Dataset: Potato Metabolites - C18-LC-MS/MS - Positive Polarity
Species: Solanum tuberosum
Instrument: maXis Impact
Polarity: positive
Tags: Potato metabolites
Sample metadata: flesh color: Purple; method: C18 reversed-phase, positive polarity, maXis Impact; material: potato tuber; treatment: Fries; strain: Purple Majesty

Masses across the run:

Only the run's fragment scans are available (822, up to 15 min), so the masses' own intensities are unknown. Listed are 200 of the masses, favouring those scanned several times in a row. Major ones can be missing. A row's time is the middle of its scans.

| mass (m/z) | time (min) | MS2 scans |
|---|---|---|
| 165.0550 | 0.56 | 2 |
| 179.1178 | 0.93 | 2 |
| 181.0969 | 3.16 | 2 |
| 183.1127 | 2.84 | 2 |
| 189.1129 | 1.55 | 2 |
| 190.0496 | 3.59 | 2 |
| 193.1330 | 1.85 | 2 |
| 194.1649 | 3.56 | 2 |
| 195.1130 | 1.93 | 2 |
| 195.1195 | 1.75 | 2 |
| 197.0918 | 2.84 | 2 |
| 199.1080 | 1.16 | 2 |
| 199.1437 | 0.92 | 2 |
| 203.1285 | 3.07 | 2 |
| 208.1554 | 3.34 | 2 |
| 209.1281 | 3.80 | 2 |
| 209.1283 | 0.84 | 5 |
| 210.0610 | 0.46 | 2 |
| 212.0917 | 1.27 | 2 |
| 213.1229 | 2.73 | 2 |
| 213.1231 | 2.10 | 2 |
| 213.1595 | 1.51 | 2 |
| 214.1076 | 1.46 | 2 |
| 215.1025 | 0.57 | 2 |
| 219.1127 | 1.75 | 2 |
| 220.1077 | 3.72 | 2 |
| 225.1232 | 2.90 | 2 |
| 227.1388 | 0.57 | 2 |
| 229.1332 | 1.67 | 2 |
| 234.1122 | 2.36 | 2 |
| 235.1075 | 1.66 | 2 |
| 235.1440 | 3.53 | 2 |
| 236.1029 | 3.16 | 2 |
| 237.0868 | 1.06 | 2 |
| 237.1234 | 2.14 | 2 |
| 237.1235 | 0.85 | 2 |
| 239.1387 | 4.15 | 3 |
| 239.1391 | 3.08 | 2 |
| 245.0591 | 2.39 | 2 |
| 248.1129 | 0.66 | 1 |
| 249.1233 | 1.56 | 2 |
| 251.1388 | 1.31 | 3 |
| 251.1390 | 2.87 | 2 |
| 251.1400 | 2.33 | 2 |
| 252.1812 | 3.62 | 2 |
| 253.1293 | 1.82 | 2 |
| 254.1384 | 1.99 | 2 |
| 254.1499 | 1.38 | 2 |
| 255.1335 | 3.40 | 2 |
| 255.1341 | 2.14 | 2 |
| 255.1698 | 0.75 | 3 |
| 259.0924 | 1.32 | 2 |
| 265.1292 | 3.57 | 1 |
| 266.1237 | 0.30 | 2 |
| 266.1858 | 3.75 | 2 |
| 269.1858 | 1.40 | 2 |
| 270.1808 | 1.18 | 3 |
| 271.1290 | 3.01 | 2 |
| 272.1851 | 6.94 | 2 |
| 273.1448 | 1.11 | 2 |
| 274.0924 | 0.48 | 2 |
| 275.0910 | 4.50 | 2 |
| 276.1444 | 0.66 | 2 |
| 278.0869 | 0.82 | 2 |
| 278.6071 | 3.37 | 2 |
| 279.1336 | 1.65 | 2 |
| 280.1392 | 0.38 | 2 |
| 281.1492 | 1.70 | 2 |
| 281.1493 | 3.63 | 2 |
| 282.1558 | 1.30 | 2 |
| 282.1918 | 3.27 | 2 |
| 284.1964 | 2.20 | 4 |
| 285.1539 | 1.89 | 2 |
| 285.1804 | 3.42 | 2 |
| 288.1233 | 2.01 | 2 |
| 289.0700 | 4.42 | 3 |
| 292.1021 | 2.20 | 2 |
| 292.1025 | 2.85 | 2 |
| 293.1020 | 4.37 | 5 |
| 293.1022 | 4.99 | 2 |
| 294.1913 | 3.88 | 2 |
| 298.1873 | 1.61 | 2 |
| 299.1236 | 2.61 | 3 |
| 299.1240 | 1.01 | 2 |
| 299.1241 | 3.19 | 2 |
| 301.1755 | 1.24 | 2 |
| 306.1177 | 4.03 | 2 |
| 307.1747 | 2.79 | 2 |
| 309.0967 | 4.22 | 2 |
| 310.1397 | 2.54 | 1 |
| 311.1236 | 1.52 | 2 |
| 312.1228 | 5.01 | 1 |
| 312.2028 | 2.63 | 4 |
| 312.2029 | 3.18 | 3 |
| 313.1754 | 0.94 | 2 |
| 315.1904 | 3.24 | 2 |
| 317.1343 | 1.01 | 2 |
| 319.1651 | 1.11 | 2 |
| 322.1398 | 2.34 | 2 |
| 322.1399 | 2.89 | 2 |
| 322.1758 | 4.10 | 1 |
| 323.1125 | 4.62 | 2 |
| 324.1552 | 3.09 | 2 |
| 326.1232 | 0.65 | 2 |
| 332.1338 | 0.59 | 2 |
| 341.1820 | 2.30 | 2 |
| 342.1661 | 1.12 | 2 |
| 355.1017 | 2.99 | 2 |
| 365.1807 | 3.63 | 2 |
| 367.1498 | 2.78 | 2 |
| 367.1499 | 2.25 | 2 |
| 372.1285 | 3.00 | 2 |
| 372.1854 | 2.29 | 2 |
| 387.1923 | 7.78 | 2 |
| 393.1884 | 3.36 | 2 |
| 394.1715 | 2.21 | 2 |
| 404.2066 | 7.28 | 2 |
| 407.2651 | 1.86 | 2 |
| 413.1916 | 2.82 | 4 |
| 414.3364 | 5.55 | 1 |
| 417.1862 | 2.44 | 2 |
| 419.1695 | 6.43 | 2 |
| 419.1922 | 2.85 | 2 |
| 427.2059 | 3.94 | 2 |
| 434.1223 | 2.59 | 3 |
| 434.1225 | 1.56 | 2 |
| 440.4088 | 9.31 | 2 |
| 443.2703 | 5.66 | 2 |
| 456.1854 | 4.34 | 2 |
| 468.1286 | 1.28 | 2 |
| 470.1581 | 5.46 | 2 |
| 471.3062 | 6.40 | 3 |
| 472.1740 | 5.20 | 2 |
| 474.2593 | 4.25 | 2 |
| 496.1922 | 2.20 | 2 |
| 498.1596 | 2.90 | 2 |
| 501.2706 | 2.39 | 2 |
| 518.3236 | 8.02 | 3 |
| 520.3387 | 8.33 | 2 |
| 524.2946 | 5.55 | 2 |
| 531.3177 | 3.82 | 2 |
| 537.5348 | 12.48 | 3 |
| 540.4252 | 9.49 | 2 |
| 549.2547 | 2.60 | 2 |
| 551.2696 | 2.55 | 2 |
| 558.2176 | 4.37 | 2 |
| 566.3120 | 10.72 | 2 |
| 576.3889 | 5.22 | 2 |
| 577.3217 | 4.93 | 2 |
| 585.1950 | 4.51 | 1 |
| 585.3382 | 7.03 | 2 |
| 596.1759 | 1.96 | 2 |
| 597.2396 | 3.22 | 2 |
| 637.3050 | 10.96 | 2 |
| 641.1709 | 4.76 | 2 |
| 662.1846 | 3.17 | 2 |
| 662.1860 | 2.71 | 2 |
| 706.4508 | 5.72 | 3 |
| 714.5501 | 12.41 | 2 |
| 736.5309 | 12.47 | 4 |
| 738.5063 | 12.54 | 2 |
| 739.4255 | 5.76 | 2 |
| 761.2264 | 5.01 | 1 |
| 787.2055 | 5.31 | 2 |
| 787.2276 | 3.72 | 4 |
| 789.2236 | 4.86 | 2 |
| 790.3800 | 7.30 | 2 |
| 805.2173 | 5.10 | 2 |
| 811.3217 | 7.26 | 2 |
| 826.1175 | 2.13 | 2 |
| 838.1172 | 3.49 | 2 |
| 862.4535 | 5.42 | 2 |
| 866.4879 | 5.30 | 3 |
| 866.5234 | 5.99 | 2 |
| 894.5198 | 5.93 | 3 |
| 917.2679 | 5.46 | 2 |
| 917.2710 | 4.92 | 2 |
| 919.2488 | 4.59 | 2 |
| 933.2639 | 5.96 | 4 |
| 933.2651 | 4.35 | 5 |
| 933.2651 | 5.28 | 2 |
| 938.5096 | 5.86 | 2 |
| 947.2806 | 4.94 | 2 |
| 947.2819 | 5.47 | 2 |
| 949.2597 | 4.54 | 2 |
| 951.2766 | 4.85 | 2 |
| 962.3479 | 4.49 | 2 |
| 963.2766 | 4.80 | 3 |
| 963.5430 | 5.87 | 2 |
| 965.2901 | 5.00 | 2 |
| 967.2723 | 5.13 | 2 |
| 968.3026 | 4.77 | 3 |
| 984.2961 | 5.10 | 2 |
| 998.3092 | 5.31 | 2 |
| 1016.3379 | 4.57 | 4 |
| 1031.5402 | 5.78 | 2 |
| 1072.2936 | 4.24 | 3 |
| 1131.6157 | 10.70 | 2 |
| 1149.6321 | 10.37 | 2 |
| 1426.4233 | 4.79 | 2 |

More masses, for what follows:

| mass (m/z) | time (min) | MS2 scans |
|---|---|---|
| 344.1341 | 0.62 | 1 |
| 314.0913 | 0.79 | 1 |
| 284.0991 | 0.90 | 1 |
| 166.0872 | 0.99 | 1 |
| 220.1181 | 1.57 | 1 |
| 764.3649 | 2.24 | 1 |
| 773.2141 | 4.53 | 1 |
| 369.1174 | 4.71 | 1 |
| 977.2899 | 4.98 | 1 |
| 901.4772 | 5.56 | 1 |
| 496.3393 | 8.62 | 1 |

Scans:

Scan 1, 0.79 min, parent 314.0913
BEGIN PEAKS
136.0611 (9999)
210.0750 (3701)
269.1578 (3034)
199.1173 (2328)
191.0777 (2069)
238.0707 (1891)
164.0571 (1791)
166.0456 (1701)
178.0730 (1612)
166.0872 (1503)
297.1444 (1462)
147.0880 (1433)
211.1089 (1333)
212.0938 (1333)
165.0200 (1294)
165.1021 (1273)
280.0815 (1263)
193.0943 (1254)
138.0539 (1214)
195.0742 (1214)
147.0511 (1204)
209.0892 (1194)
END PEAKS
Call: [M+H]+ of C11H15N5O4S; probably 5'-Deoxy-5'-(methylsulfinyl)adenosine, C[S+]([O-])CC1OC(n2cnc3c(N)ncnc32)C(O)C1O or a near isomer. This scan alone may not settle the call.
Possible structures for C11H15N5O4S [M+H]+ (probability):
- 5'-Deoxy-5'-(methylsulfinyl)adenosine, C[S+]([O-])CC1OC(n2cnc3c(N)ncnc32)C(O)C1O 41%
- other 59%
Assigned peaks:
- 138.0539: C7H8NO2+
- 147.0880: C4H11N4O2+
- 164.0571: C6H6N5O+
- 165.1021: C9H13N2O+
- 191.0777: C5H11N4O4+
- 193.0943: C8H11N5O+•
- 195.0742: C7H9N5O2+•
- 199.1173: C8H15N4O2+
- 209.0892: C8H11N5O2+•
- 212.0938: C11H10N5+

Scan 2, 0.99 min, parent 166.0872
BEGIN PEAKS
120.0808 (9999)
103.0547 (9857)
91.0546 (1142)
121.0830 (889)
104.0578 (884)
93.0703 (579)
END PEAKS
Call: Phenylalanine, NC(Cc1ccccc1)C(=O)O; C9H11NO2, [M+H]+. No standard was run. Class: Carboxylic acids and derivatives.
Possible structures for C9H11NO2 [M+H]+ (probability):
- Phenylalanine, NC(Cc1ccccc1)C(=O)O 93%
- other 7%
Assigned peaks:
- 91.0546: C7H7+ benzyl/tropylium
- 93.0703: C7H9+ (*Cc1ccccc1)
- 103.0547: C8H7+ (loss of CH5NO2)
- 120.0808: C8H10N+ phenylalanine immonium

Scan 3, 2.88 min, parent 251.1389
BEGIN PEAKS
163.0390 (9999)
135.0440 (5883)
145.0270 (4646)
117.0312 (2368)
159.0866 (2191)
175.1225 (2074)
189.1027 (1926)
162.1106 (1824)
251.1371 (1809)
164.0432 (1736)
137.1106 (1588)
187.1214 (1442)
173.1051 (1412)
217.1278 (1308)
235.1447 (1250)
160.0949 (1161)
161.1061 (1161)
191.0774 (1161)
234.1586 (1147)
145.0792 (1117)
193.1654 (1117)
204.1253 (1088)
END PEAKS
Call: [M+H]+ of C13H18N2O3; best candidate, uncertain: Caffeoyl putrescin, NCCCCNC(=O)C=Cc1ccc(O)c(O)c1.
Possible structures for C13H18N2O3 [M+H]+ (probability):
- Caffeoyl putrescin, NCCCCNC(=O)C=Cc1ccc(O)c(O)c1 52%
- other 48%
Assigned peaks:
- 135.0440: C8H7O2+
- 161.1061: C10H13N2+ (loss of C3H6O3)
- 163.0390: C9H7O3+ (loss of C4H12N2)
- 175.1225: C11H15N2+ (loss of C2H4O3)
- 187.1214: C12H15N2+ (loss of CH2O2 + H2O)
- 189.1027: C11H13N2O+ (loss of C2H6O2)
- 204.1253: C12H16N2O+•
- 251.1371: C13H19N2O3+ (precursor)

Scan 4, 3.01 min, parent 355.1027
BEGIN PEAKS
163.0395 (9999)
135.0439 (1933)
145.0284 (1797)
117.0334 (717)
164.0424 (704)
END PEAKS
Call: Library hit: Chlorogenic Acid; C16H18O9; [M+H]+; O=C(C=Cc1ccc(O)c(O)c1)OC1CC(O)(C(=O)O)CC(O)C1O. Could also be Cryptochlorogenic acid (O=C(C=Cc1ccc(O)c(O)c1)OC1C(O)CC(O)(C(=O)O)CC1O). Compound class: Organic oxygen compounds / Organooxygen compounds.
Assigned peaks:
- 117.0334: C8H5O+
- 135.0439: C8H7O2+
- 145.0284: C9H5O2+
- 163.0395: C9H7O3+

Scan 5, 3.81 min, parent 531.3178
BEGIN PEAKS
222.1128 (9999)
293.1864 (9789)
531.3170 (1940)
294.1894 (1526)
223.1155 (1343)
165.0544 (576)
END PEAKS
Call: Likely Kukoamine A, O=C(CCc1ccc(O)c(O)c1)NCCCNCCCCNCCCNC(=O)CCc1ccc(O)c(O)c1 (C28H42N4O6, [M+H]+). Class: Phenols.
Possible structures for C28H42N4O6 [M+H]+ (probability):
- Kukoamine A, O=C(CCc1ccc(O)c(O)c1)NCCCNCCCCNCCCNC(=O)CCc1ccc(O)c(O)c1 80%
- Kukoamine B, NCCCN(CCCCNCCCNC(=O)CCc1ccc(O)c(O)c1)C(=O)CCc1ccc(O)c(O)c1 14%
- other 6%
Assigned peaks:
- 165.0544: C9H9O3+ (*C(=O)CCc1ccc(O)c(O)c1)
- 222.1128: C12H16NO3+ (*CCCNC(=O)CCc1ccc(O)c(O)c1)
- 293.1864: C16H25N2O3+ (*CCCCNCCCNC(=O)CCc1ccc(O)c(O)c1)
- 531.3170: C28H43N4O6+ (precursor)

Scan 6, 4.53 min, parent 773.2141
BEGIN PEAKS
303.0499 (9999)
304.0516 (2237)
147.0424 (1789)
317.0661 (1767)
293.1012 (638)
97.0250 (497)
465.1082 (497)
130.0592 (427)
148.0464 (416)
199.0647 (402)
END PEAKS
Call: [M+H]+ of C33H40O21; a weak lead is CC1OC(OCC2OC(Oc3c(-c4ccc(O)c(O)c4)oc4cc(O)cc(O)c4c3=O)C(O)C(O)C2OC2OC(CO)C(O)C(O)C2O)C(O)C(O)C1O or something close to it.
Assigned peaks:
- 293.1012: C15H17O6+
- 303.0499: C15H11O7+
- 317.0661: C16H13O7+
- 465.1082: C14H25O17+

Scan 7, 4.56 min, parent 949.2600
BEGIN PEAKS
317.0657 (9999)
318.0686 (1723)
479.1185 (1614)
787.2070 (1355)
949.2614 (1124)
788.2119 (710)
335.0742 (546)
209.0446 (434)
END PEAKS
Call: [M]+ of C43H49O24; a weak lead is COc1cc(-c2[o+]c3cc(O)cc(OC4OC(CO)C(O)C(O)C4O)c3cc2OC2OC(COC3OC(C)C(OC(=O)C=Cc4ccc(O)c(O)c4)C(O)C3O)C(O)C(O)C2O)cc(O)c1O or something close to it. Class: Flavonoids.
Possible structures for C43H49O24 [M]+ (probability):
- COc1cc(-c2[o+]c3cc(O)cc(OC4OC(CO)C(O)C(O)C4O)c3cc2OC2OC(COC3OC(C)C(OC(=O)C=Cc4ccc(O)c(O)c4)C(O)C3O)C(O)C(O)C2O)cc(O)c1O 38%
- COc1cc(-c2[o+]c3cc(O)cc(OC4OC(CO)C(O)C(O)C4O)c3cc2OC2OC(COC3OC(C)C(O)C(O)C3O)C(O)C(OC(=O)C=Cc3ccc(O)c(O)c3)C2O)cc(O)c1O 6%
- other 56%
Assigned peaks:
- 209.0446: C10H9O5+
- 317.0657: C16H13O7+
- 335.0742: C16H15O8+
- 479.1185: C22H23O12+
- 787.2070: C37H39O19+
- 949.2614: C43H49O24+ (precursor)

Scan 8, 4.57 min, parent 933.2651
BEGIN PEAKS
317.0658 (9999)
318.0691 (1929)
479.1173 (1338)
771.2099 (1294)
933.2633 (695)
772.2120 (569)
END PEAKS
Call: Level 2: Petunidin-3-coumaroyl rutinoside-5-glucoside | C43H49O23 | [M]+ | COc1cc(-c2[o+]c3cc(O)cc(OC4OC(CO)C(O)C(O)C4O)c3cc2OC2OC(COC3OC(C)C(OC(=O)C=Cc4ccc(O)cc4)C(O)C3O)C(O)C(O)C2O)cc(O)c1O Isomers are not excluded. Belongs to Flavonoids.
Assigned peaks:
- 317.0658: C16H13O7+
- 479.1173: C22H23O12+
- 771.2099: C37H39O18+
- 933.2633: C43H49O23+ (precursor)

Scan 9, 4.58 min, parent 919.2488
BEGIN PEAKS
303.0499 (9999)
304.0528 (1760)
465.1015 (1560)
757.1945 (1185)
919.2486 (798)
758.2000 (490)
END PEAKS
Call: [M]+ of C42H47O23; a weak lead is Delphinidin-3-coumaroyl rutinoside-5-glucoside, CC1OC(OCC2OC(Oc3cc4c(OC5OC(CO)C(O)C(O)C5O)cc(O)cc4[o+]c3-c3cc(O)c(O)c(O)c3)C(O)C(O)C2O)C(O)C(O)C1OC(=O)C=Cc1ccc(O)cc1 or something close to it. Class: Flavonoids.
Assigned peaks:
- 303.0499: C15H11O7+
- 465.1015: C21H21O12+
- 757.1945: C36H37O18+
- 919.2486: C42H47O23+ (precursor)

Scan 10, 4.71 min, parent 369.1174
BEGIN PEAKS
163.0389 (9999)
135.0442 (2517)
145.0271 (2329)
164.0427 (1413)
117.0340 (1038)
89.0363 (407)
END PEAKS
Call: [M+H]+ of C17H20O9; best candidate, uncertain: 3-O-Feruloylquinic acid, COc1cc(C=CC(=O)OC2CC(O)(C(=O)O)CC(O)C2O)ccc1O. This scan alone may not settle the call.
Possible structures for C17H20O9 [M+H]+ (probability):
- 3-O-Feruloylquinic acid, COc1cc(C=CC(=O)OC2CC(O)(C(=O)O)CC(O)C2O)ccc1O 54%
- 4-Feruloylquinic acid, COc1cc(C=CC(=O)OC2C(O)CC(O)(C(=O)O)CC2O)ccc1O 7%
- COc1cc(C=CC(=O)OC2CC(O)(OC=O)CC(O)C2O)ccc1O 5%
- COc1cc(C=CC(=O)OC2CCC(O)(O)C(O)(C(=O)O)C2)ccc1O 4%
- other 30%
Assigned peaks:
- 117.0340: C8H5O+
- 135.0442: C8H7O2+
- 145.0271: C9H5O2+
- 163.0389: C9H7O3+

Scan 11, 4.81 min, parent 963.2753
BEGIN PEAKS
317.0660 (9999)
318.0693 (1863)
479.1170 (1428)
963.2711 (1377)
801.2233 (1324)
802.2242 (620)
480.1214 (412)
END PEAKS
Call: [M]+ of C44H51O24; a weak lead is COc1cc(C=CC(=O)OC2C(C)OC(OCC3OC(Oc4cc5c(OC6OC(CO)C(O)C(O)C6O)cc(O)cc5[o+]c4-c4cc(O)c(O)c(OC)c4)C(O)C(O)C3O)C(O)C2O)ccc1O or something close to it. Class: Flavonoids.
Possible structures for C44H51O24 [M]+ (probability):
- COc1cc(C=CC(=O)OC2C(C)OC(OCC3OC(Oc4cc5c(OC6OC(CO)C(O)C(O)C6O)cc(O)cc5[o+]c4-c4cc(O)c(O)c(OC)c4)C(O)C(O)C3O)C(O)C2O)ccc1O 33%
- COc1ccc(C=CC(=O)OC2C(C)OC(OCC3OC(Oc4cc5c(OC6OC(CO)C(O)C(O)C6O)cc(O)cc5[o+]c4-c4cc(O)c(O)c(OC)c4)C(O)C(O)C3O)C(O)C2O)cc1O 4%
- COc1cc(C=CC(=O)OC2C(O)C(C)OC(OC3C(CO)OC(Oc4cc5c(OC6OC(CO)C(O)C(O)C6O)cc(O)cc5[o+]c4-c4cc(O)c(O)c(OC)c4)C(O)C3O)C2O)ccc1O 4%
- other 59%
Assigned peaks:
- 317.0660: C16H13O7+
- 479.1170: C22H23O12+
- 801.2233: C38H41O19+
- 963.2711: C44H51O24+ (precursor)

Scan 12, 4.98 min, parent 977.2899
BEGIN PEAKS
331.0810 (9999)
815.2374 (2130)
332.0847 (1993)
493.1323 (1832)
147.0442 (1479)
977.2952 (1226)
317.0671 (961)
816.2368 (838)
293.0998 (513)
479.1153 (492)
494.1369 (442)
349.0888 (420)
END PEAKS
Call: [M]+ of C45H53O24; a weak lead is COc1cc(C=CC(=O)OC2C(C)OC(OCC3OC(Oc4cc5c(OC6OC(CO)C(O)C(O)C6O)cc(O)cc5[o+]c4-c4cc(OC)c(O)c(OC)c4)C(O)C(O)C3O)C(O)C2O)ccc1O or something close to it. Class: Flavonoids.
Assigned peaks:
- 147.0442: C9H7O2+
- 293.0998: C15H17O6+
- 331.0810: C17H15O7+
- 349.0888: C17H17O8+
- 479.1153: C22H23O12+
- 493.1323: C23H25O12+
- 815.2374: C39H43O19+
- 977.2952: C45H53O24+ (precursor)

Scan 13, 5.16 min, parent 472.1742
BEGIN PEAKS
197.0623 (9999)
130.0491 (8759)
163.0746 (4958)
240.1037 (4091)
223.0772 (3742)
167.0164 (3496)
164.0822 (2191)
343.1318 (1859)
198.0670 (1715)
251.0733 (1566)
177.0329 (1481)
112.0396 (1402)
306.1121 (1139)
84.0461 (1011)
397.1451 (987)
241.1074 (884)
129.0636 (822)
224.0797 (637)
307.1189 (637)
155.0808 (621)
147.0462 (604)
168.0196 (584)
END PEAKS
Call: [M+H]+ of C20H29N3O8S; a weak lead is CC(C)(C)c1cc(O)c(SCC(NC(=O)CCC(N)C(=O)O)C(=O)NCC(=O)O)cc1O or something close to it. Class: Carboxylic acids and derivatives.
Possible structures for C20H29N3O8S [M+H]+ (probability):
- CC(C)(C)c1cc(O)c(SCC(NC(=O)CCC(N)C(=O)O)C(=O)NCC(=O)O)cc1O 12%
- other 88%
Assigned peaks:
- 112.0396: C5H6NO2+
- 130.0491: C5H8NO3+
- 147.0462: C6H11O2S+
- 155.0808: C7H11N2O2+
- 163.0746: C10H11O2+
- 164.0822: C8H10N3O+
- 167.0164: C8H7O2S+
- 197.0623: C10H13O2S+
- 223.0772: C12H15O2S+
- 240.1037: C12H18NO2S+
- 251.0733: C13H15O3S+
- 343.1318: C15H23N2O5S+

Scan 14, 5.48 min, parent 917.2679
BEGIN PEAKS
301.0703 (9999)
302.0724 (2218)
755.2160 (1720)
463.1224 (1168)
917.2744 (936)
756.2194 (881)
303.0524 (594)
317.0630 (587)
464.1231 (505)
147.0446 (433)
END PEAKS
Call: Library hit: COc1cc(-c2[o+]c3cccc(OC4OC(CO)C(O)C(O)C4O)c3cc2OC2OC(COC3OC(C)C(OC(=O)C=Cc4ccc(O)cc4)C(O)C3O)C(O)C(O)C2O)cc(O)c1O; C43H49O22; [M]+. Stereochemistry is not determined.
Assigned peaks:
- 147.0446: C9H7O2+
- 301.0703: C16H13O6+
- 317.0630: C16H13O7+
- 463.1224: C22H23O11+
- 755.2160: C37H39O17+
- 917.2744: C43H49O22+ (precursor)

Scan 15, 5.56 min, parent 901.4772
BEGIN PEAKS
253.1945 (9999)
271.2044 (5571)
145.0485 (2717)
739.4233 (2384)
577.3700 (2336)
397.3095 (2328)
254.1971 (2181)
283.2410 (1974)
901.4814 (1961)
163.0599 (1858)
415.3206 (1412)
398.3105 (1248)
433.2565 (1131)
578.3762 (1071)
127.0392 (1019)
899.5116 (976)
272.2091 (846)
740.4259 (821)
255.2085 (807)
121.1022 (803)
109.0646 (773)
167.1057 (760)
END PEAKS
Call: [M+H-H2O]+ of C45H74O19; a weak lead is CC(CCC1(O)OC2CC3C4CC=C5CC(OC6OC(CO)C(OC7OC(CO)C(O)C(O)C7O)C(O)C6O)CCC5(C)C4CCC3(C)C2C1C)COC1OC(CO)C(O)C(O)C1O or something close to it. Class: Steroids and steroid derivatives.
Possible structures for C45H74O19 [M+H-H2O]+ (probability):
- CC(CCC1(O)OC2CC3C4CC=C5CC(OC6OC(CO)C(O)C(O)C6OC6OC(CO)C(O)C(O)C6O)CCC5(C)C4CCC3(C)C2C1C)COC1OC(CO)C(O)C(O)C1O 4%
- Melongoside O, CC(CCC1(O)OC2CC3C4CC=C5CC(OC6OC(CO)C(O)C(OC7OC(CO)C(O)C(O)C7O)C6O)CCC5(C)C4CCC3(C)C2C1C)COC1OC(CO)C(O)C(O)C1O 4%
- CC(CCC1(O)OC2CC3C4CC=C5CC(OC6OC(CO)C(OC7OC(CO)C(O)C(O)C7O)C(O)C6O)CCC5(C)C4CCC3(C)C2C1C)COC1OC(CO)C(O)C(O)C1O 4%
- other 88%
Assigned peaks:
- 109.0646: C7H9O+
- 127.0392: C6H7O3+
- 145.0485: C6H9O4+
- 163.0599: C6H11O5+
- 167.1057: C10H15O2+
- 253.1945: C19H25+
- 255.2085: C19H27+
- 271.2044: C19H27O+
- 283.2410: C21H31+
- 397.3095: C27H41O2+
- 415.3206: C27H43O3+
- 433.2565: C25H37O6+
- 577.3700: C33H53O8+
- 739.4233: C39H63O13+
- 901.4814: C45H73O18+ (precursor)

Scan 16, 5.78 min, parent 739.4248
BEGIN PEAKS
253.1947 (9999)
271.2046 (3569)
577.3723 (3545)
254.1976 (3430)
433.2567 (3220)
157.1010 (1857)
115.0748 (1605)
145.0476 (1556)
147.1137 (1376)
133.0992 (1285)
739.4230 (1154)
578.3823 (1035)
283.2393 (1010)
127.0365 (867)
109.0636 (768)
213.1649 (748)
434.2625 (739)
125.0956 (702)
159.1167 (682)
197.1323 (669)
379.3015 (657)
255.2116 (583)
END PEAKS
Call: [M+H-H2O]+ of C39H64O14; a weak lead is CC(CCC1(O)OC2CC3C4CC=C5CC(OC6OC(CO)C(O)C(O)C6O)CCC5(C)C4CCC3(C)C2C1C)COC1OC(CO)C(O)C(O)C1O or something close to it. Class: Steroids and steroid derivatives.
Possible structures (probability):
- CC(CCC1(O)OC2CC3C4CC=C5CC(OC6OC(CO)C(O)C(O)C6O)CCC5(C)C4CCC3(C)C2C1C)COC1OC(CO)C(O)C(O)C1O as [M+H-H2O]+ 13%
- Funkioside C, CC1CCC2(OC1)OC1CC3C4CC=C5CC(OC6OC(CO)C(OC7OC(CO)C(O)C(O)C7O)C(O)C6O)CCC5(C)C4CCC3(C)C1C2C as [M+H]+ 13%
- Melongoside F, CC1CCC2(OC1)OC1CC3C4CC=C5CC(OC6OC(CO)C(O)C(O)C6OC6OC(CO)C(O)C(O)C6O)CCC5(C)C4CCC3(C)C1C2C as [M+H]+ 7%
- CC1CCC2(OC1)OC1CC3C4CC=C5CC(OC6OC(CO)C(O)C(OC7OC(CO)C(O)C(O)C7O)C6O)CCC5(C)C4CCC3(C)C1C2C as [M+H]+ 4%
- other 63%
Assigned peaks:
- 109.0636: C7H9O+
- 115.0748: C6H11O2+
- 125.0956: C8H13O+
- 157.1010: C12H13+
- 159.1167: C12H15+
- 197.1323: C15H17+
- 253.1947: C19H25+
- 255.2116: C19H27+
- 271.2046: C19H27O+
- 433.2567: C25H37O6+
- 577.3723: C33H53O8+
- 578.3823: C33H54O8+•
- 739.4230: C39H63O13+ (precursor)

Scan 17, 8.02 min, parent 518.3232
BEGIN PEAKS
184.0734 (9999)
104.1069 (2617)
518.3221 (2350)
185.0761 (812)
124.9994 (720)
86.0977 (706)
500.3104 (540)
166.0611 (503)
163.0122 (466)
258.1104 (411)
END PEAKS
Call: Lipid: LPC 18:3 (C26H48NO7P, [M+H]+). Double-bond position and branching are not determined.
Assigned peaks:
- 104.1069: C5H14NO+
- 124.9994: C2H6O4P+
- 184.0734: C5H15NO4P+
- 500.3104: C26H47NO6P+ (loss of H2O)
- 518.3221: C26H49NO7P+ (precursor)

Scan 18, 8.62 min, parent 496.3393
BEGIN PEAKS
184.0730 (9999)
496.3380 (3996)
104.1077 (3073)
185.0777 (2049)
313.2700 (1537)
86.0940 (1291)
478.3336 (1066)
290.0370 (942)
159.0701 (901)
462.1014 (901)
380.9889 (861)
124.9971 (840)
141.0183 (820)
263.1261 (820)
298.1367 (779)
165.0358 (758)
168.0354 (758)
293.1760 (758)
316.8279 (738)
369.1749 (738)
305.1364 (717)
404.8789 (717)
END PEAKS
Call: lysophosphatidylcholine; LPC 16:0; C24H50NO7P; [M+H]+.
Assigned peaks:
- 104.1077: C5H14NO+
- 141.0183: C6H5O4+
- 184.0730: C5H15NO4P+
- 263.1261: C15H19O4+
- 496.3380: C24H51NO7P+ (precursor)

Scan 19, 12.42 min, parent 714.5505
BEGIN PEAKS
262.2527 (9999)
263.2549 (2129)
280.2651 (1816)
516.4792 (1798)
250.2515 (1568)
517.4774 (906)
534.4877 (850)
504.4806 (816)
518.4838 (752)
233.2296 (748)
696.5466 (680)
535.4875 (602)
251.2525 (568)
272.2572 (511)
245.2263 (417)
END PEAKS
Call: Tentatively the lipid HexCer 34:2;O3 (C40H75NO9, [M+H]+).
Assigned peaks:
- 245.2263: C18H29+
- 250.2515: C17H32N+
- 262.2527: C18H32N+
- 272.2572: C16H34NO2+
- 516.4792: C34H62NO2+
- 517.4774: C38H61+
- 534.4877: C34H64NO3+
- 535.4875: C38H63O+

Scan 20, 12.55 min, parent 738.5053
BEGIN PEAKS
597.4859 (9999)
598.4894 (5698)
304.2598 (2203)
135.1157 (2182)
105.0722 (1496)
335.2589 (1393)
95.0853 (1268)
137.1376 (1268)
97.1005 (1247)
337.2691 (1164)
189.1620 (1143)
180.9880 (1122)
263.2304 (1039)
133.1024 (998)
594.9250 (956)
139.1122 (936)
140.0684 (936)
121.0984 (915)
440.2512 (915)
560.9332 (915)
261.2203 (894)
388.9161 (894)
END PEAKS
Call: Lipid: PE 36:5 (C41H72NO8P, [M+H]+).
Assigned peaks:
- 95.0853: C7H11+
- 97.1005: C7H13+
- 135.1157: C10H15+
- 139.1122: C9H15O+
- 180.9880: C4H6O6P+
- 189.1620: C14H21+
- 261.2203: C18H29O+
- 335.2589: C21H35O3+
- 597.4859: C39H65O4+

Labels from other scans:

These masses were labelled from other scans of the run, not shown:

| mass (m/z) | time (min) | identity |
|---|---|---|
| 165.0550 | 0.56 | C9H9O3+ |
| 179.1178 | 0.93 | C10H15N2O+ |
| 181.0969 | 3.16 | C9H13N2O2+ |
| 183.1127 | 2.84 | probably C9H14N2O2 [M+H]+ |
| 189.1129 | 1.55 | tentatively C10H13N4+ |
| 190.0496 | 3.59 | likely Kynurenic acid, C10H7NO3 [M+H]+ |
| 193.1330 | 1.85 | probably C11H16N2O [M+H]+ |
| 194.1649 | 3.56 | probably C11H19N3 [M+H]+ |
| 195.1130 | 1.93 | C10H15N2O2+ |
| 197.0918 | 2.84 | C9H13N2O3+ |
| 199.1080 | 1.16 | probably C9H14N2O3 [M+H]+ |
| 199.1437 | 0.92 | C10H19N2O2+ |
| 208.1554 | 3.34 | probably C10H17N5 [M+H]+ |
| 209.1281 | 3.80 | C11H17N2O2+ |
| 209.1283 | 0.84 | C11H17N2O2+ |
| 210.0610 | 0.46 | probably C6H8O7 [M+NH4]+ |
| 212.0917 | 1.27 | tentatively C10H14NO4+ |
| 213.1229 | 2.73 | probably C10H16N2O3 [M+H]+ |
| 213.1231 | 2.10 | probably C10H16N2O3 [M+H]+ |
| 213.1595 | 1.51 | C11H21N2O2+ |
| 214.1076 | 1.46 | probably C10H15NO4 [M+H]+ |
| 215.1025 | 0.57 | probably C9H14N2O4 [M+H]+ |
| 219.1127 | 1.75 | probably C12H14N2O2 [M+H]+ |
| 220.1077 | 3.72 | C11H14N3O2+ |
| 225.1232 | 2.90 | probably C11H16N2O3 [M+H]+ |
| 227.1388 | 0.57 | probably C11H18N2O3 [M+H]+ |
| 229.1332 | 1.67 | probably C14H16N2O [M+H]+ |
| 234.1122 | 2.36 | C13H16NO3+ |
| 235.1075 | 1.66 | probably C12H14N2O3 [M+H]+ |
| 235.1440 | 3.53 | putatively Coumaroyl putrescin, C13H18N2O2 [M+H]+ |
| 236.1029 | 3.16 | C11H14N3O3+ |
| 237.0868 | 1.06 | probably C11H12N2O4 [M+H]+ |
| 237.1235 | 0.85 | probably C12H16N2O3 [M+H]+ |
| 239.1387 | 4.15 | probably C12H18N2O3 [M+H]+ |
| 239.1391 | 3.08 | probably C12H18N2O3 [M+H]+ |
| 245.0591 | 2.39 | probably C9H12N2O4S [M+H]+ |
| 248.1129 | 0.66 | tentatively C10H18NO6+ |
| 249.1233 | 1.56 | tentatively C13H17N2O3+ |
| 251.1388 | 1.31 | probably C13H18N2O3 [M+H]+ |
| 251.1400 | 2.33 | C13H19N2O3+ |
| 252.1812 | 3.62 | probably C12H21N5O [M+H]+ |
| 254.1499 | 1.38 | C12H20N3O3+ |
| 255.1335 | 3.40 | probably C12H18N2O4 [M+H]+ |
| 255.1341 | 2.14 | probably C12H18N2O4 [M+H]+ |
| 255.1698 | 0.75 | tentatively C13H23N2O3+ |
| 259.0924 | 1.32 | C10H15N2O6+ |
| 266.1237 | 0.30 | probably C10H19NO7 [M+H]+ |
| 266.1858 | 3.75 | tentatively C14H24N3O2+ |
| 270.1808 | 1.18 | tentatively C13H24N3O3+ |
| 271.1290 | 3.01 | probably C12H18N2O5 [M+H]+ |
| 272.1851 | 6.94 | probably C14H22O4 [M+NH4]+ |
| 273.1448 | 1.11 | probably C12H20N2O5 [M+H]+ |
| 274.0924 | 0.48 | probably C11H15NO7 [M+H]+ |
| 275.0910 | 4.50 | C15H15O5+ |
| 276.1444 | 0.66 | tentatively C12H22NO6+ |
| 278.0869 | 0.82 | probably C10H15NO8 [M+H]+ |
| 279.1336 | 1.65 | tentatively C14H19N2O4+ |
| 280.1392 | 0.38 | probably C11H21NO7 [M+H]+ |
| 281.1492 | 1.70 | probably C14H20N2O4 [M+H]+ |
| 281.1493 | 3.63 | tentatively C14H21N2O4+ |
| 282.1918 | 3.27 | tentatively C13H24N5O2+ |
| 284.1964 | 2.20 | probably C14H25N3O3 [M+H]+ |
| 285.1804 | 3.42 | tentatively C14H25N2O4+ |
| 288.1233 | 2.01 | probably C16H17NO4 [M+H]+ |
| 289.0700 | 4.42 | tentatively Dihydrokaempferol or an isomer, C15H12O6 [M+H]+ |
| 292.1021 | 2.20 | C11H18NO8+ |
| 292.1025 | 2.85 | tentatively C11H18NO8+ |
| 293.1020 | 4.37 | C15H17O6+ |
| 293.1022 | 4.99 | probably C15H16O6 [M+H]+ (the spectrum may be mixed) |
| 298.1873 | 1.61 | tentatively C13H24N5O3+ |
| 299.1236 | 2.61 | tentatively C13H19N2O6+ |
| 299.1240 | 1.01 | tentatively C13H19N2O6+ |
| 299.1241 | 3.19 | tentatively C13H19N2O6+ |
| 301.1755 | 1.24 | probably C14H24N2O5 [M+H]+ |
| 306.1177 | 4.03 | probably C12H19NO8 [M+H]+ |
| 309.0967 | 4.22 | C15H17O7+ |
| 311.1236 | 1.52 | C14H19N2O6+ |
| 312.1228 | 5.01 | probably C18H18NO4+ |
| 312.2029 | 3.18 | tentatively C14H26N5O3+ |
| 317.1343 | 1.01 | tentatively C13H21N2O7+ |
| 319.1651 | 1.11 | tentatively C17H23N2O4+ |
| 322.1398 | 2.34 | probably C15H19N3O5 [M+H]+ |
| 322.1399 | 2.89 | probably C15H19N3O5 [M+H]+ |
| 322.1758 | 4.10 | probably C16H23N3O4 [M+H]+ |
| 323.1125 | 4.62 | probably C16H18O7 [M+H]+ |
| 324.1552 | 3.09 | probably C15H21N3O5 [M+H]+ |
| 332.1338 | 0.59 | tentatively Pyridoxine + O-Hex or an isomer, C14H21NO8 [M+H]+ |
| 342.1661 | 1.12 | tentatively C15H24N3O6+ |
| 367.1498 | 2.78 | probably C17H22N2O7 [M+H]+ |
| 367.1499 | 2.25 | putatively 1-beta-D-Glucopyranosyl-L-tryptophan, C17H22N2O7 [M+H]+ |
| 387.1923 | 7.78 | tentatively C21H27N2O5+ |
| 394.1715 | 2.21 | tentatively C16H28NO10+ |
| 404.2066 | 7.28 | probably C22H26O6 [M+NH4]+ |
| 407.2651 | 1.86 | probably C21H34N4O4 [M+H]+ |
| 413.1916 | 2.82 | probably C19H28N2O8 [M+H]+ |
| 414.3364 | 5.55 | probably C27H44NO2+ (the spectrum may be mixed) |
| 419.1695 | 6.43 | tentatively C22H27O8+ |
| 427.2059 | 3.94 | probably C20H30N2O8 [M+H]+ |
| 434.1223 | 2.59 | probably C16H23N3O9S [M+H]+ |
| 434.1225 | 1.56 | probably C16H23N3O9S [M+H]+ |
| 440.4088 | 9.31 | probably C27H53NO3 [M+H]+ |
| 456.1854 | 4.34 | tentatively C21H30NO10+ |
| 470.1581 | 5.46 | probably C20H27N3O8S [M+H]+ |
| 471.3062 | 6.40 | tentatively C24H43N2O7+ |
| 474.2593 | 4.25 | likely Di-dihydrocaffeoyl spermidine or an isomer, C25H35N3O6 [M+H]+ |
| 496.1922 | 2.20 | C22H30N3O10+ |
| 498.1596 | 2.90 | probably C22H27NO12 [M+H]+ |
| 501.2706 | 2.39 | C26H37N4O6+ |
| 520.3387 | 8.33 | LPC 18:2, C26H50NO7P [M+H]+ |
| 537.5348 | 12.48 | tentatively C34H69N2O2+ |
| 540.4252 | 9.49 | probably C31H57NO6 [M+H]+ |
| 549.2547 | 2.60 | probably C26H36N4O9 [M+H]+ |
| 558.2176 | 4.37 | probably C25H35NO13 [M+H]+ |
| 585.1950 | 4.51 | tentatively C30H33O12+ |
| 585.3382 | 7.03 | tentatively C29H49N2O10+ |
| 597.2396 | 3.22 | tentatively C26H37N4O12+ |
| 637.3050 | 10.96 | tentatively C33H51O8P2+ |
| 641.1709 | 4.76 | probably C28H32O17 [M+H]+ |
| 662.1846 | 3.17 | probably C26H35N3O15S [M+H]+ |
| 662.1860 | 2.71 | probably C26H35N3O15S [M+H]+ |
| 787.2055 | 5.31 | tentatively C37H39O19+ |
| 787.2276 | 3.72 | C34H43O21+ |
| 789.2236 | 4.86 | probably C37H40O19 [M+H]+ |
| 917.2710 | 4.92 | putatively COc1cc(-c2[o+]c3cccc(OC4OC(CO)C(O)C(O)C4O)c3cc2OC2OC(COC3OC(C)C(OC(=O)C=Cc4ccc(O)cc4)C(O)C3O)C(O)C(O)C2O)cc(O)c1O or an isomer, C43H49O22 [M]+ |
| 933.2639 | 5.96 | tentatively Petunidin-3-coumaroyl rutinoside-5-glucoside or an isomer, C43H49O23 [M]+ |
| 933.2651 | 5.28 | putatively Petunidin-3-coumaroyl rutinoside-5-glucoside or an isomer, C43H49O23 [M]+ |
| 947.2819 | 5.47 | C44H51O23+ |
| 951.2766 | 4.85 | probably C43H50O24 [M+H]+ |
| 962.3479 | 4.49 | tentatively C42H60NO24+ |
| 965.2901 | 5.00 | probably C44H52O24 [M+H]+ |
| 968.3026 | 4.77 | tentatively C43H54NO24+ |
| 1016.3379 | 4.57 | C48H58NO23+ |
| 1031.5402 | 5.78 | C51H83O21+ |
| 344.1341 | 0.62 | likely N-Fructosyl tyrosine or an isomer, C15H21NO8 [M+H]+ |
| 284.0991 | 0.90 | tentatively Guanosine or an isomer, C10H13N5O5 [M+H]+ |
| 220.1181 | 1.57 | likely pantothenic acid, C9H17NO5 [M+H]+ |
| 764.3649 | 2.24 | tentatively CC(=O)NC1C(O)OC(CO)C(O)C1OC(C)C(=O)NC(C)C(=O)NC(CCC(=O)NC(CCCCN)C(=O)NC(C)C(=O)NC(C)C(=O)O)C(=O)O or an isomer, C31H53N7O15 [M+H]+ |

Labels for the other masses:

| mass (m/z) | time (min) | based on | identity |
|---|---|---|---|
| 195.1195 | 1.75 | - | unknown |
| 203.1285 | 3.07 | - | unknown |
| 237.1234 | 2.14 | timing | probably [M+H-H2O]+ of the molecule that gives 255.1341 (C12H18N2O4) |
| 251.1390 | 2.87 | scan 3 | tentatively Caffeoyl putrescin, C13H18N2O3 [M+H]+ |
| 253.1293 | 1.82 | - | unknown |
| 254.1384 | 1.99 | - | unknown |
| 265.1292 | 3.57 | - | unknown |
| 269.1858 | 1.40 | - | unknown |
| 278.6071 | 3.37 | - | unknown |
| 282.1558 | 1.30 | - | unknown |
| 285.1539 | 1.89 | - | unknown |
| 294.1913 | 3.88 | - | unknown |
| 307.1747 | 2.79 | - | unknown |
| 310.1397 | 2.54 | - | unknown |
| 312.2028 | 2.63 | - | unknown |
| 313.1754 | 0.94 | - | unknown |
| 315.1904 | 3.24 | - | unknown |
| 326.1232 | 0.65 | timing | probably [M+H-H2O]+ of the molecule that gives 344.1341 (likely N-Fructosyl tyrosine or an isomer) |
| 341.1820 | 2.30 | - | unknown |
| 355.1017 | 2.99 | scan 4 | putatively Chlorogenic Acid or an isomer, C16H18O9 [M+H]+ |
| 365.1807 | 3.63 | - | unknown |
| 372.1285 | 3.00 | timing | probably [M+NH4]+ of the molecule that gives 355.1017 (putatively Chlorogenic Acid or an isomer) |
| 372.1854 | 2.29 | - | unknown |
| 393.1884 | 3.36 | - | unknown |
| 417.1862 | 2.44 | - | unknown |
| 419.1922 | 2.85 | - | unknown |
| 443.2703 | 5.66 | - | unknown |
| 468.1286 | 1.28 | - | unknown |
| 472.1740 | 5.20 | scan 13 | tentatively CC(C)(C)c1cc(O)c(SCC(NC(=O)CCC(N)C(=O)O)C(=O)NCC(=O)O)cc1O or an isomer, C20H29N3O8S [M+H]+ |
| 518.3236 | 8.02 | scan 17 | LPC 18:3, C26H48NO7P [M+H]+ |
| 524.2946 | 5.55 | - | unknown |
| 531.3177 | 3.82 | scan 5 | likely Kukoamine A, C28H42N4O6 [M+H]+ |
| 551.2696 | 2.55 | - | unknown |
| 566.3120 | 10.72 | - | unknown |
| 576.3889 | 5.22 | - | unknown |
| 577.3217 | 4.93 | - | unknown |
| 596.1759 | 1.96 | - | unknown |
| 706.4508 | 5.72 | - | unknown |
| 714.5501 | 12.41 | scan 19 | tentatively HexCer 34:2;O3, C40H75NO9 [M+H]+ |
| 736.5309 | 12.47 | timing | probably [M+Na]+ of the molecule that gives 714.5501 (tentatively HexCer 34:2;O3) |
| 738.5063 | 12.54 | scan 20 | PE 36:5, C41H72NO8P [M+H]+ |
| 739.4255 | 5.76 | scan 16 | tentatively CC(CCC1(O)OC2CC3C4CC=C5CC(OC6OC(CO)C(O)C(O)C6O)CCC5(C)C4CCC3(C)C2C1C)COC1OC(CO)C(O)C(O)C1O or an isomer, C39H64O14 [M+H-H2O]+ |
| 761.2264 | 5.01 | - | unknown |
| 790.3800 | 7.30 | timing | probably [2M+NH4]+ of the molecule that gives 404.2066 (C22H26O6) |
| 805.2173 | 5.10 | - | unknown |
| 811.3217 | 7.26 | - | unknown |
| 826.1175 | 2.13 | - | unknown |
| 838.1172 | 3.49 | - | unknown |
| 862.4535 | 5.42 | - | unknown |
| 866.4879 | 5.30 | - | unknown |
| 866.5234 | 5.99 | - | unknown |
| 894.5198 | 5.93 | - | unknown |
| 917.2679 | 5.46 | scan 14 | putatively COc1cc(-c2[o+]c3cccc(OC4OC(CO)C(O)C(O)C4O)c3cc2OC2OC(COC3OC(C)C(OC(=O)C=Cc4ccc(O)cc4)C(O)C3O)C(O)C(O)C2O)cc(O)c1O or an isomer, C43H49O22 [M]+ |
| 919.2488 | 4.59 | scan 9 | tentatively Delphinidin-3-coumaroyl rutinoside-5-glucoside or an isomer, C42H47O23 [M]+ |
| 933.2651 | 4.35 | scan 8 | putatively Petunidin-3-coumaroyl rutinoside-5-glucoside or an isomer, C43H49O23 [M]+ |
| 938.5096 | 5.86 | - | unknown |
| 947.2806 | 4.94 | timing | probably [M+H-H2O]+ of the molecule that gives 965.2901 (C44H52O24) |
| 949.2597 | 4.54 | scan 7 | tentatively COc1cc(-c2[o+]c3cc(O)cc(OC4OC(CO)C(O)C(O)C4O)c3cc2OC2OC(COC3OC(C)C(OC(=O)C=Cc4ccc(O)c(O)c4)C(O)C3O)C(O)C(O)C2O)cc(O)c1O or an isomer, C43H49O24 [M]+ |
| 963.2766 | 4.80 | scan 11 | tentatively COc1cc(C=CC(=O)OC2C(C)OC(OCC3OC(Oc4cc5c(OC6OC(CO)C(O)C(O)C6O)cc(O)cc5[o+]c4-c4cc(O)c(O)c(OC)c4)C(O)C(O)C3O)C(O)C2O)ccc1O or an isomer, C44H51O24 [M]+ |
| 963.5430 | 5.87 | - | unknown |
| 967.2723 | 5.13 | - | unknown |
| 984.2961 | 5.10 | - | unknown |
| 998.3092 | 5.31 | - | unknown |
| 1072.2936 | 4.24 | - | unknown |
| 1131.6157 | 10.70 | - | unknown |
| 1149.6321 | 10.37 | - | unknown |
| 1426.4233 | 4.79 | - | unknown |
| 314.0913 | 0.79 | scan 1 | likely 5'-Deoxy-5'-(methylsulfinyl)adenosine or an isomer, C11H15N5O4S [M+H]+ |
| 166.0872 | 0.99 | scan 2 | Phenylalanine, C9H11NO2 [M+H]+ |
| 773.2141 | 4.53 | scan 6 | tentatively CC1OC(OCC2OC(Oc3c(-c4ccc(O)c(O)c4)oc4cc(O)cc(O)c4c3=O)C(O)C(O)C2OC2OC(CO)C(O)C(O)C2O)C(O)C(O)C1O or an isomer, C33H40O21 [M+H]+ |
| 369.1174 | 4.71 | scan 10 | tentatively 3-O-Feruloylquinic acid, C17H20O9 [M+H]+ |
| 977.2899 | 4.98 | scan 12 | tentatively COc1cc(C=CC(=O)OC2C(C)OC(OCC3OC(Oc4cc5c(OC6OC(CO)C(O)C(O)C6O)cc(O)cc5[o+]c4-c4cc(OC)c(O)c(OC)c4)C(O)C(O)C3O)C(O)C2O)ccc1O or an isomer, C45H53O24 [M]+ |
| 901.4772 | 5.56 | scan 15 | tentatively CC(CCC1(O)OC2CC3C4CC=C5CC(OC6OC(CO)C(OC7OC(CO)C(O)C(O)C7O)C(O)C6O)CCC5(C)C4CCC3(C)C2C1C)COC1OC(CO)C(O)C(O)C1O or an isomer, C45H74O19 [M+H-H2O]+ |
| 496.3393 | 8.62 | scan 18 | LPC 16:0, C24H50NO7P [M+H]+ |

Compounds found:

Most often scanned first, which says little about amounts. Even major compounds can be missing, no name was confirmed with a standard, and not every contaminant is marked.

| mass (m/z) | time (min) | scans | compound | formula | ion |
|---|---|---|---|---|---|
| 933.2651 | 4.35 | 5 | putatively Petunidin-3-coumaroyl rutinoside-5-glucoside or an isomer | C43H49O23 | [M]+ |
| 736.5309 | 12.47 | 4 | tentatively HexCer 34:2;O3 | C40H75NO9 | probably [M+Na]+ |
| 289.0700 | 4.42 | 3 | tentatively Dihydrokaempferol or an isomer | C15H12O6 | [M+H]+ |
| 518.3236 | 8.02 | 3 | LPC 18:3 | C26H48NO7P | [M+H]+ |
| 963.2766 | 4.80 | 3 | tentatively COc1cc(C=CC(=O)OC2C(C)OC(OCC3OC(Oc4cc5c(OC6OC(CO)C(O)C(O)C6O)cc(O)cc5[o+]c4-c4cc(O)c(O)c(OC)c4)C(O)C(O)C3O)C(O)C2O)ccc1O or an isomer | C44H51O24 | [M]+ |
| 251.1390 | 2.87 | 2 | tentatively Caffeoyl putrescin | C13H18N2O3 | [M+H]+ |
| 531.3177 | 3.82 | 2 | likely Kukoamine A | C28H42N4O6 | [M+H]+ |
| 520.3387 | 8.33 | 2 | LPC 18:2 | C26H50NO7P | [M+H]+ |
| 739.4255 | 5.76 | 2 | tentatively CC(CCC1(O)OC2CC3C4CC=C5CC(OC6OC(CO)C(O)C(O)C6O)CCC5(C)C4CCC3(C)C2C1C)COC1OC(CO)C(O)C(O)C1O or an isomer | C39H64O14 | [M+H-H2O]+ |
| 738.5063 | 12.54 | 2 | PE 36:5 | C41H72NO8P | [M+H]+ |
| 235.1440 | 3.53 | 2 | putatively Coumaroyl putrescin | C13H18N2O2 | [M+H]+ |
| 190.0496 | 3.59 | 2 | likely Kynurenic acid | C10H7NO3 | [M+H]+ |
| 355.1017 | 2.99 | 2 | putatively Chlorogenic Acid or an isomer | C16H18O9 | [M+H]+ |
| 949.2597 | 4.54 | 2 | tentatively COc1cc(-c2[o+]c3cc(O)cc(OC4OC(CO)C(O)C(O)C4O)c3cc2OC2OC(COC3OC(C)C(OC(=O)C=Cc4ccc(O)c(O)c4)C(O)C3O)C(O)C(O)C2O)cc(O)c1O or an isomer | C43H49O24 | [M]+ |
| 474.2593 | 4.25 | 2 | likely Di-dihydrocaffeoyl spermidine or an isomer | C25H35N3O6 | [M+H]+ |
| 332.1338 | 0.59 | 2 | tentatively Pyridoxine + O-Hex or an isomer | C14H21NO8 | [M+H]+ |
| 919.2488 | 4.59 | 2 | tentatively Delphinidin-3-coumaroyl rutinoside-5-glucoside or an isomer | C42H47O23 | [M]+ |
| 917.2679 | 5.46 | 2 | putatively COc1cc(-c2[o+]c3cccc(OC4OC(CO)C(O)C(O)C4O)c3cc2OC2OC(COC3OC(C)C(OC(=O)C=Cc4ccc(O)cc4)C(O)C3O)C(O)C(O)C2O)cc(O)c1O or an isomer | C43H49O22 | [M]+ |
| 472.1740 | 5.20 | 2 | tentatively CC(C)(C)c1cc(O)c(SCC(NC(=O)CCC(N)C(=O)O)C(=O)NCC(=O)O)cc1O or an isomer | C20H29N3O8S | [M+H]+ |
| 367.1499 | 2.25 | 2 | putatively 1-beta-D-Glucopyranosyl-L-tryptophan | C17H22N2O7 | [M+H]+ |
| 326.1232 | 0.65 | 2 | likely N-Fructosyl tyrosine or an isomer | C15H21NO8 | probably [M+H-H2O]+ |
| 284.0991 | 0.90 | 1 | tentatively Guanosine or an isomer | C10H13N5O5 | [M+H]+ |
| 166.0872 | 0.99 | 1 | Phenylalanine | C9H11NO2 | [M+H]+ |
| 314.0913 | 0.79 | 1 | likely 5'-Deoxy-5'-(methylsulfinyl)adenosine or an isomer | C11H15N5O4S | [M+H]+ |
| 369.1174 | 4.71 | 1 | tentatively 3-O-Feruloylquinic acid | C17H20O9 | [M+H]+ |
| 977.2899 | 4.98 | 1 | tentatively COc1cc(C=CC(=O)OC2C(C)OC(OCC3OC(Oc4cc5c(OC6OC(CO)C(O)C(O)C6O)cc(O)cc5[o+]c4-c4cc(OC)c(O)c(OC)c4)C(O)C(O)C3O)C(O)C2O)ccc1O or an isomer | C45H53O24 | [M]+ |
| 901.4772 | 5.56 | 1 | tentatively CC(CCC1(O)OC2CC3C4CC=C5CC(OC6OC(CO)C(OC7OC(CO)C(O)C(O)C7O)C(O)C6O)CCC5(C)C4CCC3(C)C2C1C)COC1OC(CO)C(O)C(O)C1O or an isomer | C45H74O19 | [M+H-H2O]+ |
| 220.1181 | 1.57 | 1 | likely pantothenic acid | C9H17NO5 | [M+H]+ |
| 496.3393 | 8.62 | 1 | LPC 16:0 | C24H50NO7P | [M+H]+ |
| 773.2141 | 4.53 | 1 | tentatively CC1OC(OCC2OC(Oc3c(-c4ccc(O)c(O)c4)oc4cc(O)cc(O)c4c3=O)C(O)C(O)C2OC2OC(CO)C(O)C(O)C2O)C(O)C(O)C1O or an isomer | C33H40O21 | [M+H]+ |
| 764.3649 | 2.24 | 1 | tentatively CC(=O)NC1C(O)OC(CO)C(O)C1OC(C)C(=O)NC(C)C(=O)NC(CCC(=O)NC(CCCCN)C(=O)NC(C)C(=O)NC(C)C(=O)O)C(=O)O or an isomer | C31H53N7O15 | [M+H]+ |